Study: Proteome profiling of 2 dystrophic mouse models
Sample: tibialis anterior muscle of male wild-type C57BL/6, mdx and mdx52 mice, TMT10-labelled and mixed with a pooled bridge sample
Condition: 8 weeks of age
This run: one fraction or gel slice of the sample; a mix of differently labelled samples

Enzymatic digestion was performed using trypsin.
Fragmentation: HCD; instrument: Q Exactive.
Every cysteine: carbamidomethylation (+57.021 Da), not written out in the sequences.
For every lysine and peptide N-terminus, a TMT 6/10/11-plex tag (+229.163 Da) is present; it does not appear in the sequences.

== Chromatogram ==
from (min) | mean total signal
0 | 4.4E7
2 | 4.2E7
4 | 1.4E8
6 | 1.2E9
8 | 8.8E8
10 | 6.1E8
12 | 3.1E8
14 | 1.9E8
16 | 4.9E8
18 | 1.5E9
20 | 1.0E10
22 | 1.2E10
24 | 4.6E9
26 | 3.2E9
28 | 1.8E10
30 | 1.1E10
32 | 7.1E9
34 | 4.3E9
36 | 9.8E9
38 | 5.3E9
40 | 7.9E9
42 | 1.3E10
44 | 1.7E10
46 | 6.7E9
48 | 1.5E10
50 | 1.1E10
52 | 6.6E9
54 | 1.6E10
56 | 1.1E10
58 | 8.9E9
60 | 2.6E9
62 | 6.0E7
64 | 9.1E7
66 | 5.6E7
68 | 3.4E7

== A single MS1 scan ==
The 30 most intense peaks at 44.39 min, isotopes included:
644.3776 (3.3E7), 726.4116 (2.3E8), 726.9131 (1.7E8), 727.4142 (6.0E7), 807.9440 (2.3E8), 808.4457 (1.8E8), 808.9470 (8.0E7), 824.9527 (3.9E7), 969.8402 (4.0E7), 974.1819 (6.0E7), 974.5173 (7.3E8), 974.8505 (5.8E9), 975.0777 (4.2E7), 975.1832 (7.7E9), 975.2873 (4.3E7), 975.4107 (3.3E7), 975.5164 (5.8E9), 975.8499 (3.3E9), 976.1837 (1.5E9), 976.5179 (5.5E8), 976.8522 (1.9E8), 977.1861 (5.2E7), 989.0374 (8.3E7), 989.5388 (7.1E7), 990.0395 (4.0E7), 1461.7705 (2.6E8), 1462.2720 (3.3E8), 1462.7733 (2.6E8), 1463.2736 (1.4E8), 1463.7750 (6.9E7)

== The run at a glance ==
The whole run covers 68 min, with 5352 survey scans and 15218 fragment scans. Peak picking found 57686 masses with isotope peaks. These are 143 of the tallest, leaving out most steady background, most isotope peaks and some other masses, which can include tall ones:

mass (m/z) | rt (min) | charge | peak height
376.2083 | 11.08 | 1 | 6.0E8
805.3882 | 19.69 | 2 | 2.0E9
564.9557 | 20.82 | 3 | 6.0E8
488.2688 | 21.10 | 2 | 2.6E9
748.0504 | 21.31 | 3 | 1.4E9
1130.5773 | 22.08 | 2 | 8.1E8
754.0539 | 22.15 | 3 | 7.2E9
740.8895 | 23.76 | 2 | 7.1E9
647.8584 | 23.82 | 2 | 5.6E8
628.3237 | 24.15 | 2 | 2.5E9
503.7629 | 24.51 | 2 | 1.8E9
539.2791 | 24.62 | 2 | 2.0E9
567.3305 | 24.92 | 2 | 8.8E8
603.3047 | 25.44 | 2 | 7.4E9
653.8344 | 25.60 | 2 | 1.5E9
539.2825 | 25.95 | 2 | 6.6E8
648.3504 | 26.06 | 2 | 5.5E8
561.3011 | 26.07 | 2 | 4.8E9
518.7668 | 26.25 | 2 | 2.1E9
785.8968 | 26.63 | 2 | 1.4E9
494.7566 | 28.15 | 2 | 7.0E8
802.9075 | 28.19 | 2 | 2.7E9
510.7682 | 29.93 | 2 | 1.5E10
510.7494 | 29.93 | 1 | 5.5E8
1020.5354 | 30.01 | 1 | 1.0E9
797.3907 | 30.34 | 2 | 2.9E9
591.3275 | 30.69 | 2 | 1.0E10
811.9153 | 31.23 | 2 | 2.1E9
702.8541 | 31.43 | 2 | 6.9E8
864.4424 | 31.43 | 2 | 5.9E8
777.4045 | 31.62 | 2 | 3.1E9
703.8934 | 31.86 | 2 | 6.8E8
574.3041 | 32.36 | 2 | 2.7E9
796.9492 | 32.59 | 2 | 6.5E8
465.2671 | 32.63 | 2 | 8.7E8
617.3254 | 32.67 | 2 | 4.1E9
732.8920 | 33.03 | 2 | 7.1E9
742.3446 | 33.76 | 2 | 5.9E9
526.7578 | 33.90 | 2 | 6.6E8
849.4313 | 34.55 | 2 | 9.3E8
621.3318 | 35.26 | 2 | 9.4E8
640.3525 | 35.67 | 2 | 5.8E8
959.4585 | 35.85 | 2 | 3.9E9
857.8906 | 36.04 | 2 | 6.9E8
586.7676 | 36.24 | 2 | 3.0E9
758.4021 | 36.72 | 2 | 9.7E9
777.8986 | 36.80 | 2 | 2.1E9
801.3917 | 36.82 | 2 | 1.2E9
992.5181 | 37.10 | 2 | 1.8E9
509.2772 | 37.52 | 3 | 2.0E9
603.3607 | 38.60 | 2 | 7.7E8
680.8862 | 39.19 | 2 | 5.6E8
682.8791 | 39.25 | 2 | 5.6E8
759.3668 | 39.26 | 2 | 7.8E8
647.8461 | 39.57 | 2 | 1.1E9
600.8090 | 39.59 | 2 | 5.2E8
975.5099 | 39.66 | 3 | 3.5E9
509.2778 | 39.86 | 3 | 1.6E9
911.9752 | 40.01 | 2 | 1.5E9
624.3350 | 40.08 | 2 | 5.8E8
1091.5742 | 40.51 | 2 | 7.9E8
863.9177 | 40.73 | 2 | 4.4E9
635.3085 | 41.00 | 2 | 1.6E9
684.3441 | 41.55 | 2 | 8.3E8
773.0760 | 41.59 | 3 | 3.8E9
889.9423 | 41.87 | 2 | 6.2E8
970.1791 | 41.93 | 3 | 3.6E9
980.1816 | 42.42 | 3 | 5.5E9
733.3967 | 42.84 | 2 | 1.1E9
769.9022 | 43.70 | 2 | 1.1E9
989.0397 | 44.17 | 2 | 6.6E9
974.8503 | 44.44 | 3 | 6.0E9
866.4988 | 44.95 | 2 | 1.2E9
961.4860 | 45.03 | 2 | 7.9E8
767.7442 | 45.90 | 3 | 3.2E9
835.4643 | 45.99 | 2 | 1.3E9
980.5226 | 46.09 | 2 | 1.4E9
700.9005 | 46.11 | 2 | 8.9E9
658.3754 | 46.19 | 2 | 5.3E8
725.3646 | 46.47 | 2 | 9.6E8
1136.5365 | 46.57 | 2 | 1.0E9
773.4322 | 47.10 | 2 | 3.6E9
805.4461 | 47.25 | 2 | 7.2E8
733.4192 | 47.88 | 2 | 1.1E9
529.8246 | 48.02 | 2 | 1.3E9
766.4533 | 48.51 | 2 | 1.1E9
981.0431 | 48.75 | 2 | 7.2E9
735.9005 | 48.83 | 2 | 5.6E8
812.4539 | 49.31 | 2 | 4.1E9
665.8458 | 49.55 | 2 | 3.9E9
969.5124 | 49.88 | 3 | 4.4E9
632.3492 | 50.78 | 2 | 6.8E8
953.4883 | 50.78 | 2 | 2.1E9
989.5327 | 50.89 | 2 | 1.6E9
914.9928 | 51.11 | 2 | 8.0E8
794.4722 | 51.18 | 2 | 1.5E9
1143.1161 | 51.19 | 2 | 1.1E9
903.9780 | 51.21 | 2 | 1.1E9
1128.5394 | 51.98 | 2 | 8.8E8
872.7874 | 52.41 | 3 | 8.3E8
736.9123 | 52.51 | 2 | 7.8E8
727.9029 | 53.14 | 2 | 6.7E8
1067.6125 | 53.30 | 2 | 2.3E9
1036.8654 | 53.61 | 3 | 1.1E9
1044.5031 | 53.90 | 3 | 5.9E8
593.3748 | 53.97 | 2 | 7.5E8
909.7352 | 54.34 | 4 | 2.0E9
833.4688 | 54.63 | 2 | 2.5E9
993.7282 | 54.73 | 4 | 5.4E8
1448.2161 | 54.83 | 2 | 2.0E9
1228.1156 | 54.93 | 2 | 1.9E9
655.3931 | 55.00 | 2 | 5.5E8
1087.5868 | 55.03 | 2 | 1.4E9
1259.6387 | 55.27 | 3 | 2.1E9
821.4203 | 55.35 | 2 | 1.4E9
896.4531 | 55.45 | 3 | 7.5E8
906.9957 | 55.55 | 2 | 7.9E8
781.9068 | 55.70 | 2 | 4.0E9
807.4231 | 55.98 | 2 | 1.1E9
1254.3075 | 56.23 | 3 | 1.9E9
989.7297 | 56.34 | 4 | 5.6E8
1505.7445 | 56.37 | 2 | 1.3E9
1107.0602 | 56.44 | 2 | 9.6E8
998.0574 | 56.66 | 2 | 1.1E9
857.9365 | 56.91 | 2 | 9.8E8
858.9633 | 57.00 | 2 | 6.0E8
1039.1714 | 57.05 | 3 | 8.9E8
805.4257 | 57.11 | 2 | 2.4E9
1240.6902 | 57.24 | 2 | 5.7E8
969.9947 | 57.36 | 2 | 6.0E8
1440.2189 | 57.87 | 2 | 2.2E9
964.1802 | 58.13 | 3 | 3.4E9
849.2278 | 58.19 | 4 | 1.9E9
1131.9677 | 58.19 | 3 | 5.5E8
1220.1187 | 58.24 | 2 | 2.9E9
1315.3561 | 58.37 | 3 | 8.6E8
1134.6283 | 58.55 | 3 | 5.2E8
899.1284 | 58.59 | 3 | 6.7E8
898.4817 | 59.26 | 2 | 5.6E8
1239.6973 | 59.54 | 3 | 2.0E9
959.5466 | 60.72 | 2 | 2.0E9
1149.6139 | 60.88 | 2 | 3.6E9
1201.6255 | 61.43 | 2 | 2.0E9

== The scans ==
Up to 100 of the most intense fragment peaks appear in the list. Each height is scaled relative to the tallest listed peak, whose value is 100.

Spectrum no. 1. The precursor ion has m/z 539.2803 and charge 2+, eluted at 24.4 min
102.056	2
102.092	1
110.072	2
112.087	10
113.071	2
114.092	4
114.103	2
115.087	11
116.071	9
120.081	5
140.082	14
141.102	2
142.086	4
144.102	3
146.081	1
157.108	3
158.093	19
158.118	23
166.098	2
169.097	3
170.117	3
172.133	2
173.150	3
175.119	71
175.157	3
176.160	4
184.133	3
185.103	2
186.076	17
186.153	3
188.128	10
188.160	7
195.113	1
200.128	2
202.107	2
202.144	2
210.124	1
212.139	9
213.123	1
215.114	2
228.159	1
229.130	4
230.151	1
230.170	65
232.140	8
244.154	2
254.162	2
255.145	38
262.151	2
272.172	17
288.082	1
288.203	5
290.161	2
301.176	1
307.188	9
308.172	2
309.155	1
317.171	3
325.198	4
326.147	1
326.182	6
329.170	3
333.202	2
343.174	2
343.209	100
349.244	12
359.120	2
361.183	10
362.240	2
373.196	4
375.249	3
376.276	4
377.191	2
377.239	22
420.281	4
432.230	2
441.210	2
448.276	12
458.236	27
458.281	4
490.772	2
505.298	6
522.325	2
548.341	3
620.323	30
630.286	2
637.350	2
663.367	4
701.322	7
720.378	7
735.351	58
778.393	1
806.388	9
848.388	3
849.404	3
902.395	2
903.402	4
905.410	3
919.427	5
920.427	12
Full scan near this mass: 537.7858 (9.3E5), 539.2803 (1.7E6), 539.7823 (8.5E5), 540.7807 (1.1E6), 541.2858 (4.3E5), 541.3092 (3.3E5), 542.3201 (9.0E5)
Sequence: FAGDDAPR
Posterior probability: 99%
What each peak is:
immonium R-NH3	112.087
immonium F	120.081
int AP-CO	141.102
y1-H2O	157.108
y1-NH3	158.093
int AP	169.097
y1	175.119
cleaved tag	230.170
y2-H2O	254.162
y2-NH3	255.145
y2	272.172
int GDD	288.082
y3-H2O	325.198
y3-NH3	326.182
y3	343.209
a1	349.244
int AGDD	359.120
b1	377.239
a2	420.281
y4-NH3	441.210
b2	448.276
y4	458.236
b3	505.298
b4	620.323
y6	630.286
y7	701.322
b5	735.351
a6	778.393
b6	806.388

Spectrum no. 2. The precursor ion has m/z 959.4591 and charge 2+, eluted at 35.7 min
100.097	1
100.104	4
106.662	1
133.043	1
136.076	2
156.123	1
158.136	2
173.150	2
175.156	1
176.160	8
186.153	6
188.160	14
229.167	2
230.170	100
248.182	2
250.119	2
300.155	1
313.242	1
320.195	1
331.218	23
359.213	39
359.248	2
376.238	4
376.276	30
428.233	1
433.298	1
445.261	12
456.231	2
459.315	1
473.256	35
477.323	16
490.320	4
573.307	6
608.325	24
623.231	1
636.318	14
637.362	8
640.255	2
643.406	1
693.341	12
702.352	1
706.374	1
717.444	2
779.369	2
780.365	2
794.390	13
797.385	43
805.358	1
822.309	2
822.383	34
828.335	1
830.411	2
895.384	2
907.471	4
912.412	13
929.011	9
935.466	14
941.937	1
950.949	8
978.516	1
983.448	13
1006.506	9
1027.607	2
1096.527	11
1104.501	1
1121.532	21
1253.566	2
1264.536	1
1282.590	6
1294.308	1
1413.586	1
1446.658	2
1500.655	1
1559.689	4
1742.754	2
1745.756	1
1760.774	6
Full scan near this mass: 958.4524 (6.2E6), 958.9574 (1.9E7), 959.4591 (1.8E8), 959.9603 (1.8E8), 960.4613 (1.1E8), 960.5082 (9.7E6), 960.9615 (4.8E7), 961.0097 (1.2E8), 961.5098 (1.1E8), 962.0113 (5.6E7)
Sequence: ENYGELADCCTK
Posterior probability: 99%
What each peak is:
immonium C(cam)	133.043
immonium Y	136.076
cleaved tag	230.170
int GEL	300.155
a1	331.218
b1	359.213
y1-NH3	359.248
y1	376.276
a2	445.261
b2-NH3	456.231
y2-H2O	459.315
b2	473.256
y2	477.323
a3	608.325
b3	636.318
b4	693.341
y4-H2O	779.369
a5	794.390
y4	797.385
b5-NH3	805.358
b5	822.383
y5-NH3	895.384
a6	907.471
y5	912.412
b6	935.466
precursor-NH3²⁺	950.949
a7	978.516
y6	983.448
b7	1006.506
y7	1096.527
b8-NH3	1104.501
b8	1121.532
b9-NH3	1264.536
y9	1282.590
y11	1559.689

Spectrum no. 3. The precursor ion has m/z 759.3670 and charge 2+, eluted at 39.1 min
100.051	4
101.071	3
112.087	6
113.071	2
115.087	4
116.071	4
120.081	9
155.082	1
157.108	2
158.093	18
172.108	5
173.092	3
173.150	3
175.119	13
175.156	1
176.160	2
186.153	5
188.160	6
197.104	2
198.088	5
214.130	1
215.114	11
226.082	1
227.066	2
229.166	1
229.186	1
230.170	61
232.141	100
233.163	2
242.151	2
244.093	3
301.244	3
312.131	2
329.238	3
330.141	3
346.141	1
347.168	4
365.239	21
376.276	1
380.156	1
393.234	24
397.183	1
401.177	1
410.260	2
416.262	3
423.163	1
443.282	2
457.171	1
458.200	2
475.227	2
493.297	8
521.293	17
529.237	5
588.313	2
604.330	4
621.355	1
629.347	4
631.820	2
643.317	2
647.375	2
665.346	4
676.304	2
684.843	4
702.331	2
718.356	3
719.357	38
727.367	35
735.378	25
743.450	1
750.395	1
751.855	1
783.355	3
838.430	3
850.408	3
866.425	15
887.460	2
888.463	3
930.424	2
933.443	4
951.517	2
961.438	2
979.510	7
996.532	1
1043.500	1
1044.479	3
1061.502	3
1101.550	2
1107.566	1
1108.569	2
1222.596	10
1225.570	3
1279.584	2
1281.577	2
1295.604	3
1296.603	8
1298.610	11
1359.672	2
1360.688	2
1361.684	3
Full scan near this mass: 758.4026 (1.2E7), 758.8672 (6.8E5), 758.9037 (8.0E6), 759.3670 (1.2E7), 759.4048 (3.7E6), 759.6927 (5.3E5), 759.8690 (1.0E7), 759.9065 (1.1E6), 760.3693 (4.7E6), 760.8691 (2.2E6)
Sequence: YQM(ox)DFLQDGR
Posterior probability: 99%
What each peak is:
immonium Q	101.071
immonium R-NH3	112.087
immonium F	120.081
y1-H2O	157.108
y1-NH3	158.093
y1	175.119
y2-H2O	214.130
y2-NH3	215.114
cleaved tag	230.170
y2	232.141
int LQ	242.151
int QD	244.093
y3-NH3	330.141
y3	347.168
a1	365.239
b1	393.234
y4-NH3	458.200
y4	475.227
a2	493.297
b2	521.293
y5	588.313
b3-CH4SO	604.330
y6-NH3	718.356
b4-CH4SO	719.357
precursor-CH4SO²⁺	727.367
y6	735.378
b4	783.355
y7	850.408
b5-CH4SO	866.425
b5	930.424
y8-CH4SO	933.443
b6-CH4SO	979.510
b6	1043.500
y9-CH4SO	1061.502
b7-CH4SO	1107.566
b7-CH4SO M+1	1108.569
b8-CH4SO	1222.596

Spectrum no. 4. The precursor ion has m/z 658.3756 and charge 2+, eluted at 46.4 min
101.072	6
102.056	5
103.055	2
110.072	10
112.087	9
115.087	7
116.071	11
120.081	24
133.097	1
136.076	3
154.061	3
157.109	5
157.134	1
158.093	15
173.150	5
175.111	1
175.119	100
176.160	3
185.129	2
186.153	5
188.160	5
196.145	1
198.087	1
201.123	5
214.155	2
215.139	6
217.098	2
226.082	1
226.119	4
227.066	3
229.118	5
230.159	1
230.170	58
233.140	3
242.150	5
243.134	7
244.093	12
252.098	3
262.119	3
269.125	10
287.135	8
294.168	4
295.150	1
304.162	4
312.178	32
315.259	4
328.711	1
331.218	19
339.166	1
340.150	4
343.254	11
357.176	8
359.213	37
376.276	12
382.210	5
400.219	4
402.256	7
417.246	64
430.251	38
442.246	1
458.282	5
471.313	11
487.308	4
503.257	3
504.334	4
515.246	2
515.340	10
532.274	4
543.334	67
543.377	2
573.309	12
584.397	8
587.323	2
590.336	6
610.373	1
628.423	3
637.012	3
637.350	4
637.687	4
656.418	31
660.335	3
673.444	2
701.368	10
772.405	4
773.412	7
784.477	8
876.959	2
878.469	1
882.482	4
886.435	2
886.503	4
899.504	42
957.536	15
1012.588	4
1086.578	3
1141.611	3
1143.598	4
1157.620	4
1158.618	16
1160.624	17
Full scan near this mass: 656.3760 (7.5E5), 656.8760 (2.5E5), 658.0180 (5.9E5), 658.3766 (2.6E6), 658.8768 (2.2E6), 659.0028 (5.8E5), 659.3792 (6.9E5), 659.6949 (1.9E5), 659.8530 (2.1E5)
Sequence: EALIQDLER
Posterior probability: 99%
What each peak is:
immonium Q	101.072
immonium E	102.056
immonium R-NH3	112.087
y1-H2O	157.109
int AL-CO	157.134
y1-NH3	158.093
y1	175.119
int AL	185.129
int DL-CO	201.123
int IQ-CO	214.155
int LE-CO	215.139
int DL	229.118
cleaved tag	230.170
int IQ	242.150
int LE	243.134
int QD	244.093
y2-NH3	287.135
y2	304.162
a1	331.218
int IQD	357.176
b1	359.213
y3-NH3	400.219
a2	402.256
y3	417.246
b2	430.251
y4-NH3	515.246
a3	515.340
y4	532.274
b3	543.334
a4	628.423
b4	656.418
y5	660.335
y6	773.412
b5	784.477
b6-NH3	882.482
y7	886.503
b6	899.504
y8	957.536
b7	1012.588

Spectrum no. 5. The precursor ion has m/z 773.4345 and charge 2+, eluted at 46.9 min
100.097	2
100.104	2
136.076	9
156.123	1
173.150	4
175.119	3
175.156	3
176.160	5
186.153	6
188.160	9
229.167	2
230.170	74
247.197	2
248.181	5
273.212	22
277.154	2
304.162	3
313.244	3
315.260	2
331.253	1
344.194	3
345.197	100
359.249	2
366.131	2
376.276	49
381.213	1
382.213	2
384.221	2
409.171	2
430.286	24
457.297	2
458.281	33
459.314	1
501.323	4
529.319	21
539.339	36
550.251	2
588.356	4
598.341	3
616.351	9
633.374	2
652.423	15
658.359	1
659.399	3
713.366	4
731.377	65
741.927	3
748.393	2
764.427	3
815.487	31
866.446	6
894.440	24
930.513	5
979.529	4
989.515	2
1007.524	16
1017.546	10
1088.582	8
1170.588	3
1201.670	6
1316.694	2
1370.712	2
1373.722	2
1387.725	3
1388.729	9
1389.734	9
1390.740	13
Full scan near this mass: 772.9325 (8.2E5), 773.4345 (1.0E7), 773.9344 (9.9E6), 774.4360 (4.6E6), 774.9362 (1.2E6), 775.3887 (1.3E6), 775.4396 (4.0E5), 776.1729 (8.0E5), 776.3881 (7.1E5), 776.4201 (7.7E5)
Sequence: DIASDYLYK
Posterior probability: 99%
What each peak is:
immonium Y	136.076
cleaved tag	230.170
int YL	277.154
b1	345.197
y1-NH3	359.249
int SDY	366.131
y1	376.276
a2	430.286
b2	458.281
a3	501.323
b3	529.319
y2	539.339
a4	588.356
b4-H2O	598.341
b4	616.351
y3	652.423
b5-H2O	713.366
b5	731.377
precursor-H2O²⁺	764.427
y4	815.487
a6	866.446
b6	894.440
y5	930.513
a7	979.529
b7-H2O	989.515
b7	1007.524
y6	1017.546
y7	1088.582
b8	1170.588
y8	1201.670

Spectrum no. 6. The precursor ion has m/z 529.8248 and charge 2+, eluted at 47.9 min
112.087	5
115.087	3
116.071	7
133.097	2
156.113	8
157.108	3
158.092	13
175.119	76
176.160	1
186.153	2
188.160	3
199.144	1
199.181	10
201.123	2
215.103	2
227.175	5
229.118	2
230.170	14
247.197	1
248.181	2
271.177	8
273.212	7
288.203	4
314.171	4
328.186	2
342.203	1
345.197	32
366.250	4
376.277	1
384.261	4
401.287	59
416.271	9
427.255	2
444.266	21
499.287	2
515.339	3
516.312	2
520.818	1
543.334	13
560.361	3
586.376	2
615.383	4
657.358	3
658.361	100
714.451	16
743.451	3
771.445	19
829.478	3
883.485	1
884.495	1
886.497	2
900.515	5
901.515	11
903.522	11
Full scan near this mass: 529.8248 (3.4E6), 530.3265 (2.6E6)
Sequence: DVVDLIR
Posterior probability: 90%
Next best: DVVDLLR, probability 5%
Leucine and isoleucine cannot be told apart here.
What each peak is, taking the likeliest candidate:
immonium R-NH3	112.087
y1-H2O	157.108
y1-NH3	158.092
y1	175.119
int VV	199.144
int LI-CO	199.181
int DL-CO	201.123
int VD	215.103
int LI	227.175
int DL	229.118
cleaved tag	230.170
y2-NH3	271.177
y2	288.203
int VVD	314.171
int VDL	328.186
int DLI	342.203
b1	345.197
y3-NH3	384.261
y3	401.287
a2	416.271
int VVDL	427.255
b2	444.266
y4-NH3	499.287
a3	515.339
y4	516.312
precursor-H2O²⁺	520.818
b3	543.334
y5	615.383
b4	658.361
y6	714.451
a5	743.451
b5	771.445

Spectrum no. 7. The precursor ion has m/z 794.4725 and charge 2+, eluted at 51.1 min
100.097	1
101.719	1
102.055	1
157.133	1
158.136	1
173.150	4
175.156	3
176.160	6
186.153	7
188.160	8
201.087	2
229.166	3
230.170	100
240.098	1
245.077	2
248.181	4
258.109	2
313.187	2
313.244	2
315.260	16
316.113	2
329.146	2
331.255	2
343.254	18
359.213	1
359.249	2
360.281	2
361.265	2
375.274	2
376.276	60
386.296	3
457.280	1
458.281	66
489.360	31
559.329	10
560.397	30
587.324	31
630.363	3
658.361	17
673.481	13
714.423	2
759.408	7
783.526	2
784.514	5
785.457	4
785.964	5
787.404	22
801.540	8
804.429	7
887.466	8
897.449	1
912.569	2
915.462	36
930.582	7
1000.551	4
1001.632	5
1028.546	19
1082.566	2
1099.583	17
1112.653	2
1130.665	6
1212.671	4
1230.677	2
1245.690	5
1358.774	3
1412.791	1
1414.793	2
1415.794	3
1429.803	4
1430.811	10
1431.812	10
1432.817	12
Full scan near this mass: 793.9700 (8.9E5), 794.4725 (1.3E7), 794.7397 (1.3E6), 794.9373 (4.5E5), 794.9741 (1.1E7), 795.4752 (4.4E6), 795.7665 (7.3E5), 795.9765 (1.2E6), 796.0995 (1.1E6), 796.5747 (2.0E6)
Sequence: LDEAEQLALK
Posterior probability: 50%
Next best: LDEAEQIALK, probability 50%
Leucine and isoleucine cannot be told apart here.
What each peak is, taking the likeliest candidate:
immonium E	102.055
int EA	201.087
cleaved tag	230.170
int EQ-H2O	240.098
int DE	245.077
int EQ	258.109
int QLA	313.187
a1	315.260
int DEA	316.113
int AEQ	329.146
b1	343.254
y1-NH3	359.249
y1	376.276
y6-NH3²⁺	457.280
b2	458.281
y2	489.360
a3	559.329
y3	560.397
b3	587.324
a4	630.363
b4	658.361
y4	673.481
a5	759.408
y5-NH3	784.514
precursor-NH3²⁺	785.964
b5	787.404
y5	801.540
a6	887.466
b6-H2O	897.449
y6-H2O	912.569
b6	915.462
y6	930.582
a7	1000.551
b7	1028.546
b8-NH3	1082.566
b8	1099.583
y8-H2O	1112.653
y8	1130.665
b9	1212.671
y9	1245.690

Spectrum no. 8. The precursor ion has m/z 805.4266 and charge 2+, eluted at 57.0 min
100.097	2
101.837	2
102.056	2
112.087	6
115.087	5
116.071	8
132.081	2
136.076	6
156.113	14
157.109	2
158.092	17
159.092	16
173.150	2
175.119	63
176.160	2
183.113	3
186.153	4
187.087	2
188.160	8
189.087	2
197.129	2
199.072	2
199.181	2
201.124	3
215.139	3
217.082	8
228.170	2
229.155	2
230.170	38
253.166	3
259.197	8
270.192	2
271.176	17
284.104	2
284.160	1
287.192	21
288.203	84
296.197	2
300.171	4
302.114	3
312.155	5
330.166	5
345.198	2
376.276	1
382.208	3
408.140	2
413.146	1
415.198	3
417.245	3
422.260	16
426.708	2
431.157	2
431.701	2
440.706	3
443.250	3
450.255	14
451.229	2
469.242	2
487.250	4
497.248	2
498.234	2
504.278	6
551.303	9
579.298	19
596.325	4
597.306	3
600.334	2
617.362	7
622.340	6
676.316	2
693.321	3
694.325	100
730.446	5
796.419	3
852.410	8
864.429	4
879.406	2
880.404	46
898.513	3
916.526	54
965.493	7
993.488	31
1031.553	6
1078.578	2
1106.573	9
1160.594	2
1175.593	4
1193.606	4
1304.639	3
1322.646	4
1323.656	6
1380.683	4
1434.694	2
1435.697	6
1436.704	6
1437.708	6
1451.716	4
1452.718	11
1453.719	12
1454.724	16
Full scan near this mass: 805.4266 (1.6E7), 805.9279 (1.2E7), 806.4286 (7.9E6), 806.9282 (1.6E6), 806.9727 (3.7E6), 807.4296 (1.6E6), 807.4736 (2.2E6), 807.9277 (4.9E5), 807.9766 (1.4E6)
Sequence: GYEDWLLSEIR
Posterior probability: 99%
What each peak is:
immonium E	102.056
immonium R-NH3	112.087
immonium Y	136.076
y1-H2O	157.109
y1-NH3	158.092
immonium W	159.092
y1	175.119
int LS-H2O	183.113
int SE-CO	189.087
int SE-H2O	199.072
int LS	201.124
int SE	217.082
cleaved tag	230.170
a1	259.197
y2-H2O	270.192
y2-NH3	271.176
b1	287.192
y2	288.203
int WL	300.171
int DW	302.114
int LSE-H2O	312.155
int LSE	330.166
int YED	408.140
int EDW-H2O	413.146
int DWL	415.198
y3	417.245
a2	422.260
int EDW	431.157
int LLSE	443.250
b2	450.255
y4-NH3	487.250
y4	504.278
a3	551.303
b3	579.298
y5-NH3	600.334
y5	617.362
b4-H2O	676.316
b4	694.325
y6	730.446
precursor-H2O²⁺	796.419
a5	852.410
b5	880.404
y7-H2O	898.513
y7	916.526
a6	965.493
b6	993.488
y8	1031.553
a7	1078.578
b7	1106.573
y9	1160.594
b8-H2O	1175.593
b8	1193.606
b9-H2O	1304.639
b9	1322.646
y10	1323.656

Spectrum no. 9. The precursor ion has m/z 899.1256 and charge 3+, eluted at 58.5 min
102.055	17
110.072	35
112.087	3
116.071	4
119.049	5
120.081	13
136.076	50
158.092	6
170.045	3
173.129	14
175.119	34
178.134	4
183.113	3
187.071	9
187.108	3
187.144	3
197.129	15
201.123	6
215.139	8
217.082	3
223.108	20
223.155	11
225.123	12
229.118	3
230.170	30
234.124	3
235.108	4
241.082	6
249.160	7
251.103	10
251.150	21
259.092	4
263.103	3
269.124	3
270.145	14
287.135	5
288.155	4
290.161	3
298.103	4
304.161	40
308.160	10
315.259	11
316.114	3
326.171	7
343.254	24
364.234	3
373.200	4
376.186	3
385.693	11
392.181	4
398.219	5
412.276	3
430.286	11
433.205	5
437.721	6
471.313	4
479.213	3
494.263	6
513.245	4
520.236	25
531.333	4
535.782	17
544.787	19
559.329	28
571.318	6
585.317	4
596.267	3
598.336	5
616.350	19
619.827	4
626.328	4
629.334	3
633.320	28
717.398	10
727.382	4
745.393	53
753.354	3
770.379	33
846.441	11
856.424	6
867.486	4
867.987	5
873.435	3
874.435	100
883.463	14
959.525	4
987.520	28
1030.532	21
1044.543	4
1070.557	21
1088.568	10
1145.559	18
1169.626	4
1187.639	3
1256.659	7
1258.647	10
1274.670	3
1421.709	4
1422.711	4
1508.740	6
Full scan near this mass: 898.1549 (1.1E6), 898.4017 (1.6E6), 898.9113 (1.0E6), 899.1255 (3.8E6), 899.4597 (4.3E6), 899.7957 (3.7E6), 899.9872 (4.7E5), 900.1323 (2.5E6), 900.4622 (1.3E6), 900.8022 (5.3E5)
Sequence: ISEGEELTVSYIDFLHLSEER
Posterior probability: 99%
What each peak is:
immonium E	102.055
immonium H	110.072
immonium R-NH3	112.087
immonium F	120.081
immonium Y	136.076
y1-NH3	158.092
int TV-CO	173.129
y1	175.119
int TV-H2O	183.113
int EG	187.071
int VS	187.108
int LT-CO	187.144
int LT-H2O	197.129
int TV	201.123
int LT	215.139
int SE	217.082
int SY-CO	223.108
int LH-CO	223.155
int ID	229.118
cleaved tag	230.170
int DF-CO	235.108
int EE-H2O	241.082
int SY	251.103
int LH	251.150
int EE	259.092
int DF	263.103
int TVS-H2O	270.145
y2-NH3	287.135
int TVS	288.155
int EGE-H2O	298.103
y2	304.161
y5-H2O²⁺	308.160
a1	315.259
int EGE	316.114
b1	343.254
int LHL	364.234
int IDF	376.186
y6²⁺	385.693
int YID	392.181
int FLH	398.219
b2-H2O	412.276
b2	430.286
y3	433.205
int SYID	479.213
int DFLH	513.245
y4	520.236
a3	531.333
b3	559.329
b4-H2O	598.336
b4	616.350
y5	633.320
a5	717.398
b5-H2O	727.382
b5	745.393
y6-NH3	753.354
y6	770.379
a6	846.441
b6-H2O	856.424
b6	874.435
y7	883.463
a7	959.525
b7	987.520
y8	1030.532
b8-H2O	1070.557
b8	1088.568
y9	1145.559
b9-H2O	1169.626
b9	1187.639
b10-H2O	1256.659
y10	1258.647
b10	1274.670
y11	1421.709
y11 M+1	1422.711
y12	1508.740

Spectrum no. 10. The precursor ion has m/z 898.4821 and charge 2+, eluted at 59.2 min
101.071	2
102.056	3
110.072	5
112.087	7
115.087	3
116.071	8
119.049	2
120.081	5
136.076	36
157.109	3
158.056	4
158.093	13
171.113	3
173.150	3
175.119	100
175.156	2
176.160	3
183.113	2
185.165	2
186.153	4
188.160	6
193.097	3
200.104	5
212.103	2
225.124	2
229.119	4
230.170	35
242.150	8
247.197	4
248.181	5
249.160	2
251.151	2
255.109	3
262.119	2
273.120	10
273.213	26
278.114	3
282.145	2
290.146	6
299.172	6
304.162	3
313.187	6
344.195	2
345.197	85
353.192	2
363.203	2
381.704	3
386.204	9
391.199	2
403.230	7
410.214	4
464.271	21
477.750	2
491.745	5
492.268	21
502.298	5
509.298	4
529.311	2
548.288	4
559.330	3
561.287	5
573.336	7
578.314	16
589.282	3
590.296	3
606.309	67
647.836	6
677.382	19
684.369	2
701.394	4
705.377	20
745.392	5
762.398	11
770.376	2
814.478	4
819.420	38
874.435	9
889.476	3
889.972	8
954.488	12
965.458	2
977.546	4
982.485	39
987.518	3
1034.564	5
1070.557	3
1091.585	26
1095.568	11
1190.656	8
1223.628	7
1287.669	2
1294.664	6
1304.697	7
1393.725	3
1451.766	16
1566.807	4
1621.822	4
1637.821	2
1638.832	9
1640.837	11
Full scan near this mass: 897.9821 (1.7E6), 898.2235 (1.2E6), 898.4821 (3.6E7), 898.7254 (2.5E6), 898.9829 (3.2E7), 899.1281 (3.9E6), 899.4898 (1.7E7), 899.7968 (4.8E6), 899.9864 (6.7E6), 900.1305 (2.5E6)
Sequence: DFNVGGYIQAVLDR
Posterior probability: 99%
What each peak is:
immonium Q	101.071
immonium R-NH3	112.087
immonium F	120.081
immonium Y	136.076
y1-H2O	157.109
y1-NH3	158.093
int AV	171.113
y1	175.119
int QA	200.104
int LD	229.119
cleaved tag	230.170
int IQ	242.150
int FN	262.119
y2-NH3	273.120
int GGY	278.114
y2	290.146
int QAV	299.172
int IQA	313.187
b1	345.197
y3-NH3	386.204
int GGYI	391.199
y3	403.230
a2	464.271
b2	492.268
y4	502.298
y5	573.336
a3	578.314
b3-NH3	589.282
b3	606.309
a4	677.382
y6-NH3	684.369
y6	701.394
b4	705.377
b5	762.398
y7	814.478
b6	819.420
precursor-H2O²⁺	889.476
precursor-NH3²⁺	889.972
a7	954.488
b7-NH3	965.458
y8	977.546
b7	982.485
y9	1034.564
y10	1091.585
b8	1095.568
y11	1190.656
b9	1223.628
y12-NH3	1287.669
b10	1294.664
y12	1304.697
b11	1393.725
y13	1451.766

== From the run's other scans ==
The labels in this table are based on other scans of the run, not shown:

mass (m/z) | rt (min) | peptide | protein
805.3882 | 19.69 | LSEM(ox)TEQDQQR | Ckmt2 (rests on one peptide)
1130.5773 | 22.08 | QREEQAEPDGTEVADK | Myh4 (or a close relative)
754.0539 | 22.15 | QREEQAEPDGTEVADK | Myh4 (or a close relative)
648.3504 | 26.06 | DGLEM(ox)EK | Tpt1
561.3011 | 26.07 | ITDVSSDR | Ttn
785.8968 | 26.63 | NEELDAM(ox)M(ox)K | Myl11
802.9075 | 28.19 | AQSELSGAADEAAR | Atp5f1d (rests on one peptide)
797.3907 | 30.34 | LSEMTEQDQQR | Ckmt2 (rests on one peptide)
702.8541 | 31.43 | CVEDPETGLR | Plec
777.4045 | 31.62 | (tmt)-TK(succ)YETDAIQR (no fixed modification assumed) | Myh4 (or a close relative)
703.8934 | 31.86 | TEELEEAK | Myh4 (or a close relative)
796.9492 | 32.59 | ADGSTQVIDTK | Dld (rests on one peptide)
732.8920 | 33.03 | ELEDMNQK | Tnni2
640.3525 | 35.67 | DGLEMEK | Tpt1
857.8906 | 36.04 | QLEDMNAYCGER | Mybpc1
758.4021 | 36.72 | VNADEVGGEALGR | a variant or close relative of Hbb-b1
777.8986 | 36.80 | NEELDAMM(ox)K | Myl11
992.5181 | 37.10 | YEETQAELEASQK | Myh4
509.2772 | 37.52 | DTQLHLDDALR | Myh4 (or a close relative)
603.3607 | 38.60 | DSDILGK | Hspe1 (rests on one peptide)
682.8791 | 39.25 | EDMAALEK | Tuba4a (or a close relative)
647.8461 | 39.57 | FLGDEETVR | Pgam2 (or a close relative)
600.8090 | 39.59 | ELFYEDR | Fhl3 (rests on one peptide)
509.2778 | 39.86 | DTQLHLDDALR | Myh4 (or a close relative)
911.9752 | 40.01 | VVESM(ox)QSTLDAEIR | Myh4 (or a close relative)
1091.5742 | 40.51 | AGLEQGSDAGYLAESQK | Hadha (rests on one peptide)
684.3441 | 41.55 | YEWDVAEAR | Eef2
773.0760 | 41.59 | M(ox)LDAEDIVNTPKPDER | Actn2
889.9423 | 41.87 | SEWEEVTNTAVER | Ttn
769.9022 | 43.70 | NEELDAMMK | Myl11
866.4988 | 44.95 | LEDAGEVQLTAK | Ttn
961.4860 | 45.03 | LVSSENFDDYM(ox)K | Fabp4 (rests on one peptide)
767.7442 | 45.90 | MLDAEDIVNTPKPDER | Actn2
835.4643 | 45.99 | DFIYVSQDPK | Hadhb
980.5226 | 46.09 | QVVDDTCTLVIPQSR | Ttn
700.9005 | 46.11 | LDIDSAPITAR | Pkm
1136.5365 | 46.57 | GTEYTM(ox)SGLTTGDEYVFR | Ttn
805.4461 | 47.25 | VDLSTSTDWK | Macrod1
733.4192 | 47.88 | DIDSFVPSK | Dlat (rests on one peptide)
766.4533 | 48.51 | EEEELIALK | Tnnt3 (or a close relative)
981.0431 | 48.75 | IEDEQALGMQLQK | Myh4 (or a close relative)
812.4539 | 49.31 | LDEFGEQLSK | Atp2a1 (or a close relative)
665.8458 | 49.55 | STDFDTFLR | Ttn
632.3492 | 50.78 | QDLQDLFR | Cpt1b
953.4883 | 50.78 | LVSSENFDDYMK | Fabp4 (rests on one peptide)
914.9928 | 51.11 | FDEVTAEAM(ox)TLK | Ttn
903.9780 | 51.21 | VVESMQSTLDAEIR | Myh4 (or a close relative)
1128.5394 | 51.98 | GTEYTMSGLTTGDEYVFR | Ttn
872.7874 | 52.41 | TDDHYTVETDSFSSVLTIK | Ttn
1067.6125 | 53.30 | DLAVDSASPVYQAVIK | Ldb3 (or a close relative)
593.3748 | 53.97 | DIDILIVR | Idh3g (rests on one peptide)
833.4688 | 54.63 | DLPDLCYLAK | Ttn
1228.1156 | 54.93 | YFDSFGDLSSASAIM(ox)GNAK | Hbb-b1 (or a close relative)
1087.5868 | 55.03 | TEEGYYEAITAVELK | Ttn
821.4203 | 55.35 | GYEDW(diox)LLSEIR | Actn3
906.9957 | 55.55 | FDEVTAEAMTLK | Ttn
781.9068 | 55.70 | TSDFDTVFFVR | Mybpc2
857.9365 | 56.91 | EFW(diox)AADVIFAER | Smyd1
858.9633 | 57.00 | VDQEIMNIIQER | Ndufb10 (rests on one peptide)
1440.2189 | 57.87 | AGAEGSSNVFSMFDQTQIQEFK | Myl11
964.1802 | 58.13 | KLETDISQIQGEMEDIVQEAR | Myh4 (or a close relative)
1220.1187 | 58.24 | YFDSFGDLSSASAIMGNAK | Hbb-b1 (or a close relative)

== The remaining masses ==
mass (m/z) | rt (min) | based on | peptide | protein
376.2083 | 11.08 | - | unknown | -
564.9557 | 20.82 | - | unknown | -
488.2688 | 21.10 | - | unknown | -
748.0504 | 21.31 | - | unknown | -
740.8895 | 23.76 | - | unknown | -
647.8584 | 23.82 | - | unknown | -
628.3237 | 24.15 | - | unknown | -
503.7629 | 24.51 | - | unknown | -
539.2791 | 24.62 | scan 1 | FAGDDAPR | Acta1 (or a close relative)
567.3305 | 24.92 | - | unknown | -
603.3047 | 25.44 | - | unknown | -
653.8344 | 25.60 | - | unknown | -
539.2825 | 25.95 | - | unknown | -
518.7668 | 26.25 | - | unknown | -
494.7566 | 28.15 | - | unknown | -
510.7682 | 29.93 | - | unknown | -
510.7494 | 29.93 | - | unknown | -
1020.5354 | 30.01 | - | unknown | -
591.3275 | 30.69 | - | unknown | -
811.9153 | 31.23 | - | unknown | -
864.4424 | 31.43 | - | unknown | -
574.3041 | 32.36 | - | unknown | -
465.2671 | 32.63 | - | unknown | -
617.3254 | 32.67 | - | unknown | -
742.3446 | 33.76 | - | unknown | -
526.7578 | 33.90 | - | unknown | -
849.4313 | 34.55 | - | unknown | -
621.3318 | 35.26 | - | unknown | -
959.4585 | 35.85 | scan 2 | ENYGELADCCTK | Alb
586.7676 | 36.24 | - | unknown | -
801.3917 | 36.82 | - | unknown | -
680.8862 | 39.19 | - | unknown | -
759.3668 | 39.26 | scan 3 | YQM(ox)DFLQDGR | Ttn
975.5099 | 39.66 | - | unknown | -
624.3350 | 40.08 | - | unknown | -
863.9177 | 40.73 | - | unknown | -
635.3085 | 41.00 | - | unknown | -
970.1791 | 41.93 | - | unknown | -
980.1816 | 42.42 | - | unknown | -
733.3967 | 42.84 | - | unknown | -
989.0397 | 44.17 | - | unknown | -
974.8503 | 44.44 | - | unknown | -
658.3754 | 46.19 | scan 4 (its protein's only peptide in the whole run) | EALIQDLER | Myot (rests on one peptide)
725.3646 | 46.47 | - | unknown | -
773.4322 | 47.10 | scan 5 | DIASDYLYK | Neb
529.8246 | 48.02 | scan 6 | DVVDLIR | Hk2 (or a close relative)
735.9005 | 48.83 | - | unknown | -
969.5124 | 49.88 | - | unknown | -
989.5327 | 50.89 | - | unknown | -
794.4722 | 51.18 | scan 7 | LDEAEQLALK (I or L uncertain) | Myh4 (or a close relative)
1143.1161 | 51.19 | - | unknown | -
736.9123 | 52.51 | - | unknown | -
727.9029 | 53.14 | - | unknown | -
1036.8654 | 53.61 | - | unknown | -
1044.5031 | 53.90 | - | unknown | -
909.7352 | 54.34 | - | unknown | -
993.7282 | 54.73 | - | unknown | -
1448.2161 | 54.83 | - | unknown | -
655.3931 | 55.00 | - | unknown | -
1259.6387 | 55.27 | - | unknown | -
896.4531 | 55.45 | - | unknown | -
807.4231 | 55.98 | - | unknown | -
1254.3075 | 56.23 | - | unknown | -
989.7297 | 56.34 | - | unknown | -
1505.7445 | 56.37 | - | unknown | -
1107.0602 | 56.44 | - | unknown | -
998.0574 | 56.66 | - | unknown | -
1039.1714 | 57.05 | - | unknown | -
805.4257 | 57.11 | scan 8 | GYEDWLLSEIR | Actn3
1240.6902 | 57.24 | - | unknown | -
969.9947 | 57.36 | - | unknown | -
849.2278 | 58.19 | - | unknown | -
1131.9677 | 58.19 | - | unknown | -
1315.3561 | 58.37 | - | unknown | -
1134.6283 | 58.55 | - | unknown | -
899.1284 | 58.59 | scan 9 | ISEGEELTVSYIDFLHLSEER | Smyd1
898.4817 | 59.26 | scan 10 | DFNVGGYIQAVLDR | Pygm
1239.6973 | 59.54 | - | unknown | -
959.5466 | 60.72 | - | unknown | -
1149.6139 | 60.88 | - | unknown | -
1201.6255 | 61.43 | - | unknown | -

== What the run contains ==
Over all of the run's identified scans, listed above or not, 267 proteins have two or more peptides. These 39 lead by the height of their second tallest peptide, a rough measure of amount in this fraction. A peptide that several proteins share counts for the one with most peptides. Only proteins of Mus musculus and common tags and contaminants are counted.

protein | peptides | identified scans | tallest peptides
Pyruvate kinase PKM (Pkm, P52480) | 4 | 18 | 8.9E9 5.2E9 3.6E7
Titin (Ttn, A2ASS6) | 148 | 213 | 4.8E9 3.9E9 2.5E9
Myosin-4 (Myh4, Q5SX39) | 70 | 182 | 7.2E9 3.4E9 3.1E9
Hemoglobin subunit beta-1 (Hbb-b1, P02088) | 2 | 20 | 9.7E9 2.9E9
Myosin regulatory light chain 11 (Myl11, P97457) | 13 | 35 | 2.2E9 2.1E9 9.3E7
Actin, alpha skeletal muscle (Acta1, P68134) | 12 | 86 | 1.0E10 2.0E9 1.1E9
Histone-lysine N-methyltransferase Smyd1 (Smyd1, P97443) | 2 | 6 | 9.8E8 6.7E8
Myosin-binding protein C, slow-type (Mybpc1, Q6P6L5) | 8 | 13 | 6.9E8 4.5E8 5.0E7
Nebulin (Neb, A0A571BF58) | 40 | 50 | 3.6E9 3.3E8 1.2E8
Trifunctional enzyme subunit beta, mitochondrial (Hadhb, Q99JY0) | 2 | 6 | 1.3E9 3.1E8
Ryanodine receptor 1 (Ryr1, E9PZQ0) | 15 | 18 | 6.1E8 2.5E8 8.4E7
Sarcoplasmic/endoplasmic reticulum calcium ATPase 1 (Atp2a1, Q8R429) | 15 | 20 | 4.1E9 2.1E8 5.4E7
Plectin (Plec, Q9QXS1) | 9 | 10 | 6.9E8 1.9E8 1.6E8
Filamin-C (Flnc, Q8VHX6) | 10 | 10 | 2.7E8 1.5E8 4.2E7
Parvalbumin alpha (Pvalb, P32848) | 6 | 8 | 1.5E8 1.5E8 1.2E8
14-3-3 protein zeta/delta (Ywhaz, P63101) | 5 | 6 | 3.3E8 1.5E8 3.5E7
Obscurin (Obscn, A2AAJ9) | 10 | 13 | 2.1E8 1.4E8 6.0E7
Myosin-1 (Myh1, Q5SX40) | 14 | 33 | 1.8E8 1.2E8 1.2E8
Glycogen phosphorylase, muscle form (Pygm, Q9WUB3) | 7 | 10 | 5.6E8 1.0E8 3.3E7
Heterogeneous nuclear ribonucleoprotein A1 (Hnrnpa1, P49312) | 2 | 3 | 1.6E8 9.9E7
Phosphoglycerate kinase 1 (Pgk1, P09411) | 4 | 5 | 1.2E9 9.8E7 2.3E6
ATP synthase F(1) complex catalytic subunit beta, mitochondrial (Atp5f1b, P56480) | 7 | 7 | 1.3E8 9.5E7 2.8E7
Isoform 3 of Titin (Ttn, A2ASS6-3) | 5 | 6 | 1.0E8 9.1E7 5.4E7
AHNAK nucleoprotein (Ahnak, E9Q616) | 16 | 18 | 9.7E7 8.6E7 8.5E7
Troponin C, skeletal muscle (Tnnc2, P20801) | 4 | 4 | 8.9E7 8.6E7 4.3E6
Alpha-actinin-3 (Actn3, O88990) | 12 | 20 | 2.4E9 8.1E7 7.0E7
Vinculin (Vcl, Q64727) | 3 | 4 | 3.0E8 7.7E7 4.0E7
Serotransferrin (Tf, Q921I1) | 3 | 9 | 3.8E8 7.6E7 2.6E6
Tropomyosin beta chain (Tpm2, P58774) | 11 | 14 | 1.4E8 7.2E7 5.1E7
ATP synthase F(1) complex subunit alpha, mitochondrial (Atp5f1a, Q03265) | 8 | 11 | 5.2E8 7.0E7 3.3E7
Troponin T, fast skeletal muscle (Tnnt3, Q9QZ47) | 5 | 11 | 1.1E9 6.5E7 3.8E7
NSFL1 cofactor p47 (Nsfl1c, Q9CZ44) | 2 | 2 | 2.5E8 6.4E7
Dolichyl-diphosphooligosaccharide--protein glycosyltransferase subunit 1 (Rpn1, Q91YQ5) | 3 | 3 | 1.7E8 6.3E7 4.3E6
Albumin (Alb, P07724) | 6 | 10 | 3.9E9 6.2E7 1.9E7
Myosin-binding protein C, fast-type (Mybpc2, Q5XKE0) | 13 | 20 | 4.0E9 6.1E7 4.6E7
Acyl carrier protein, mitochondrial (Ndufab1, Q9CR21) | 2 | 2 | 2.9E8 6.1E7
Calsequestrin-1 (Casq1, O09165) | 6 | 7 | 6.3E7 6.0E7 3.8E7
Myosin-2 (Myh2, G3UW82) | 2 | 6 | 1.8E8 5.8E7
Keratin, type II cytoskeletal 1 (KRT1, P04264, Homo sapiens), a common contaminant | 4 | 6 | 1.0E8 5.7E7 1.0E7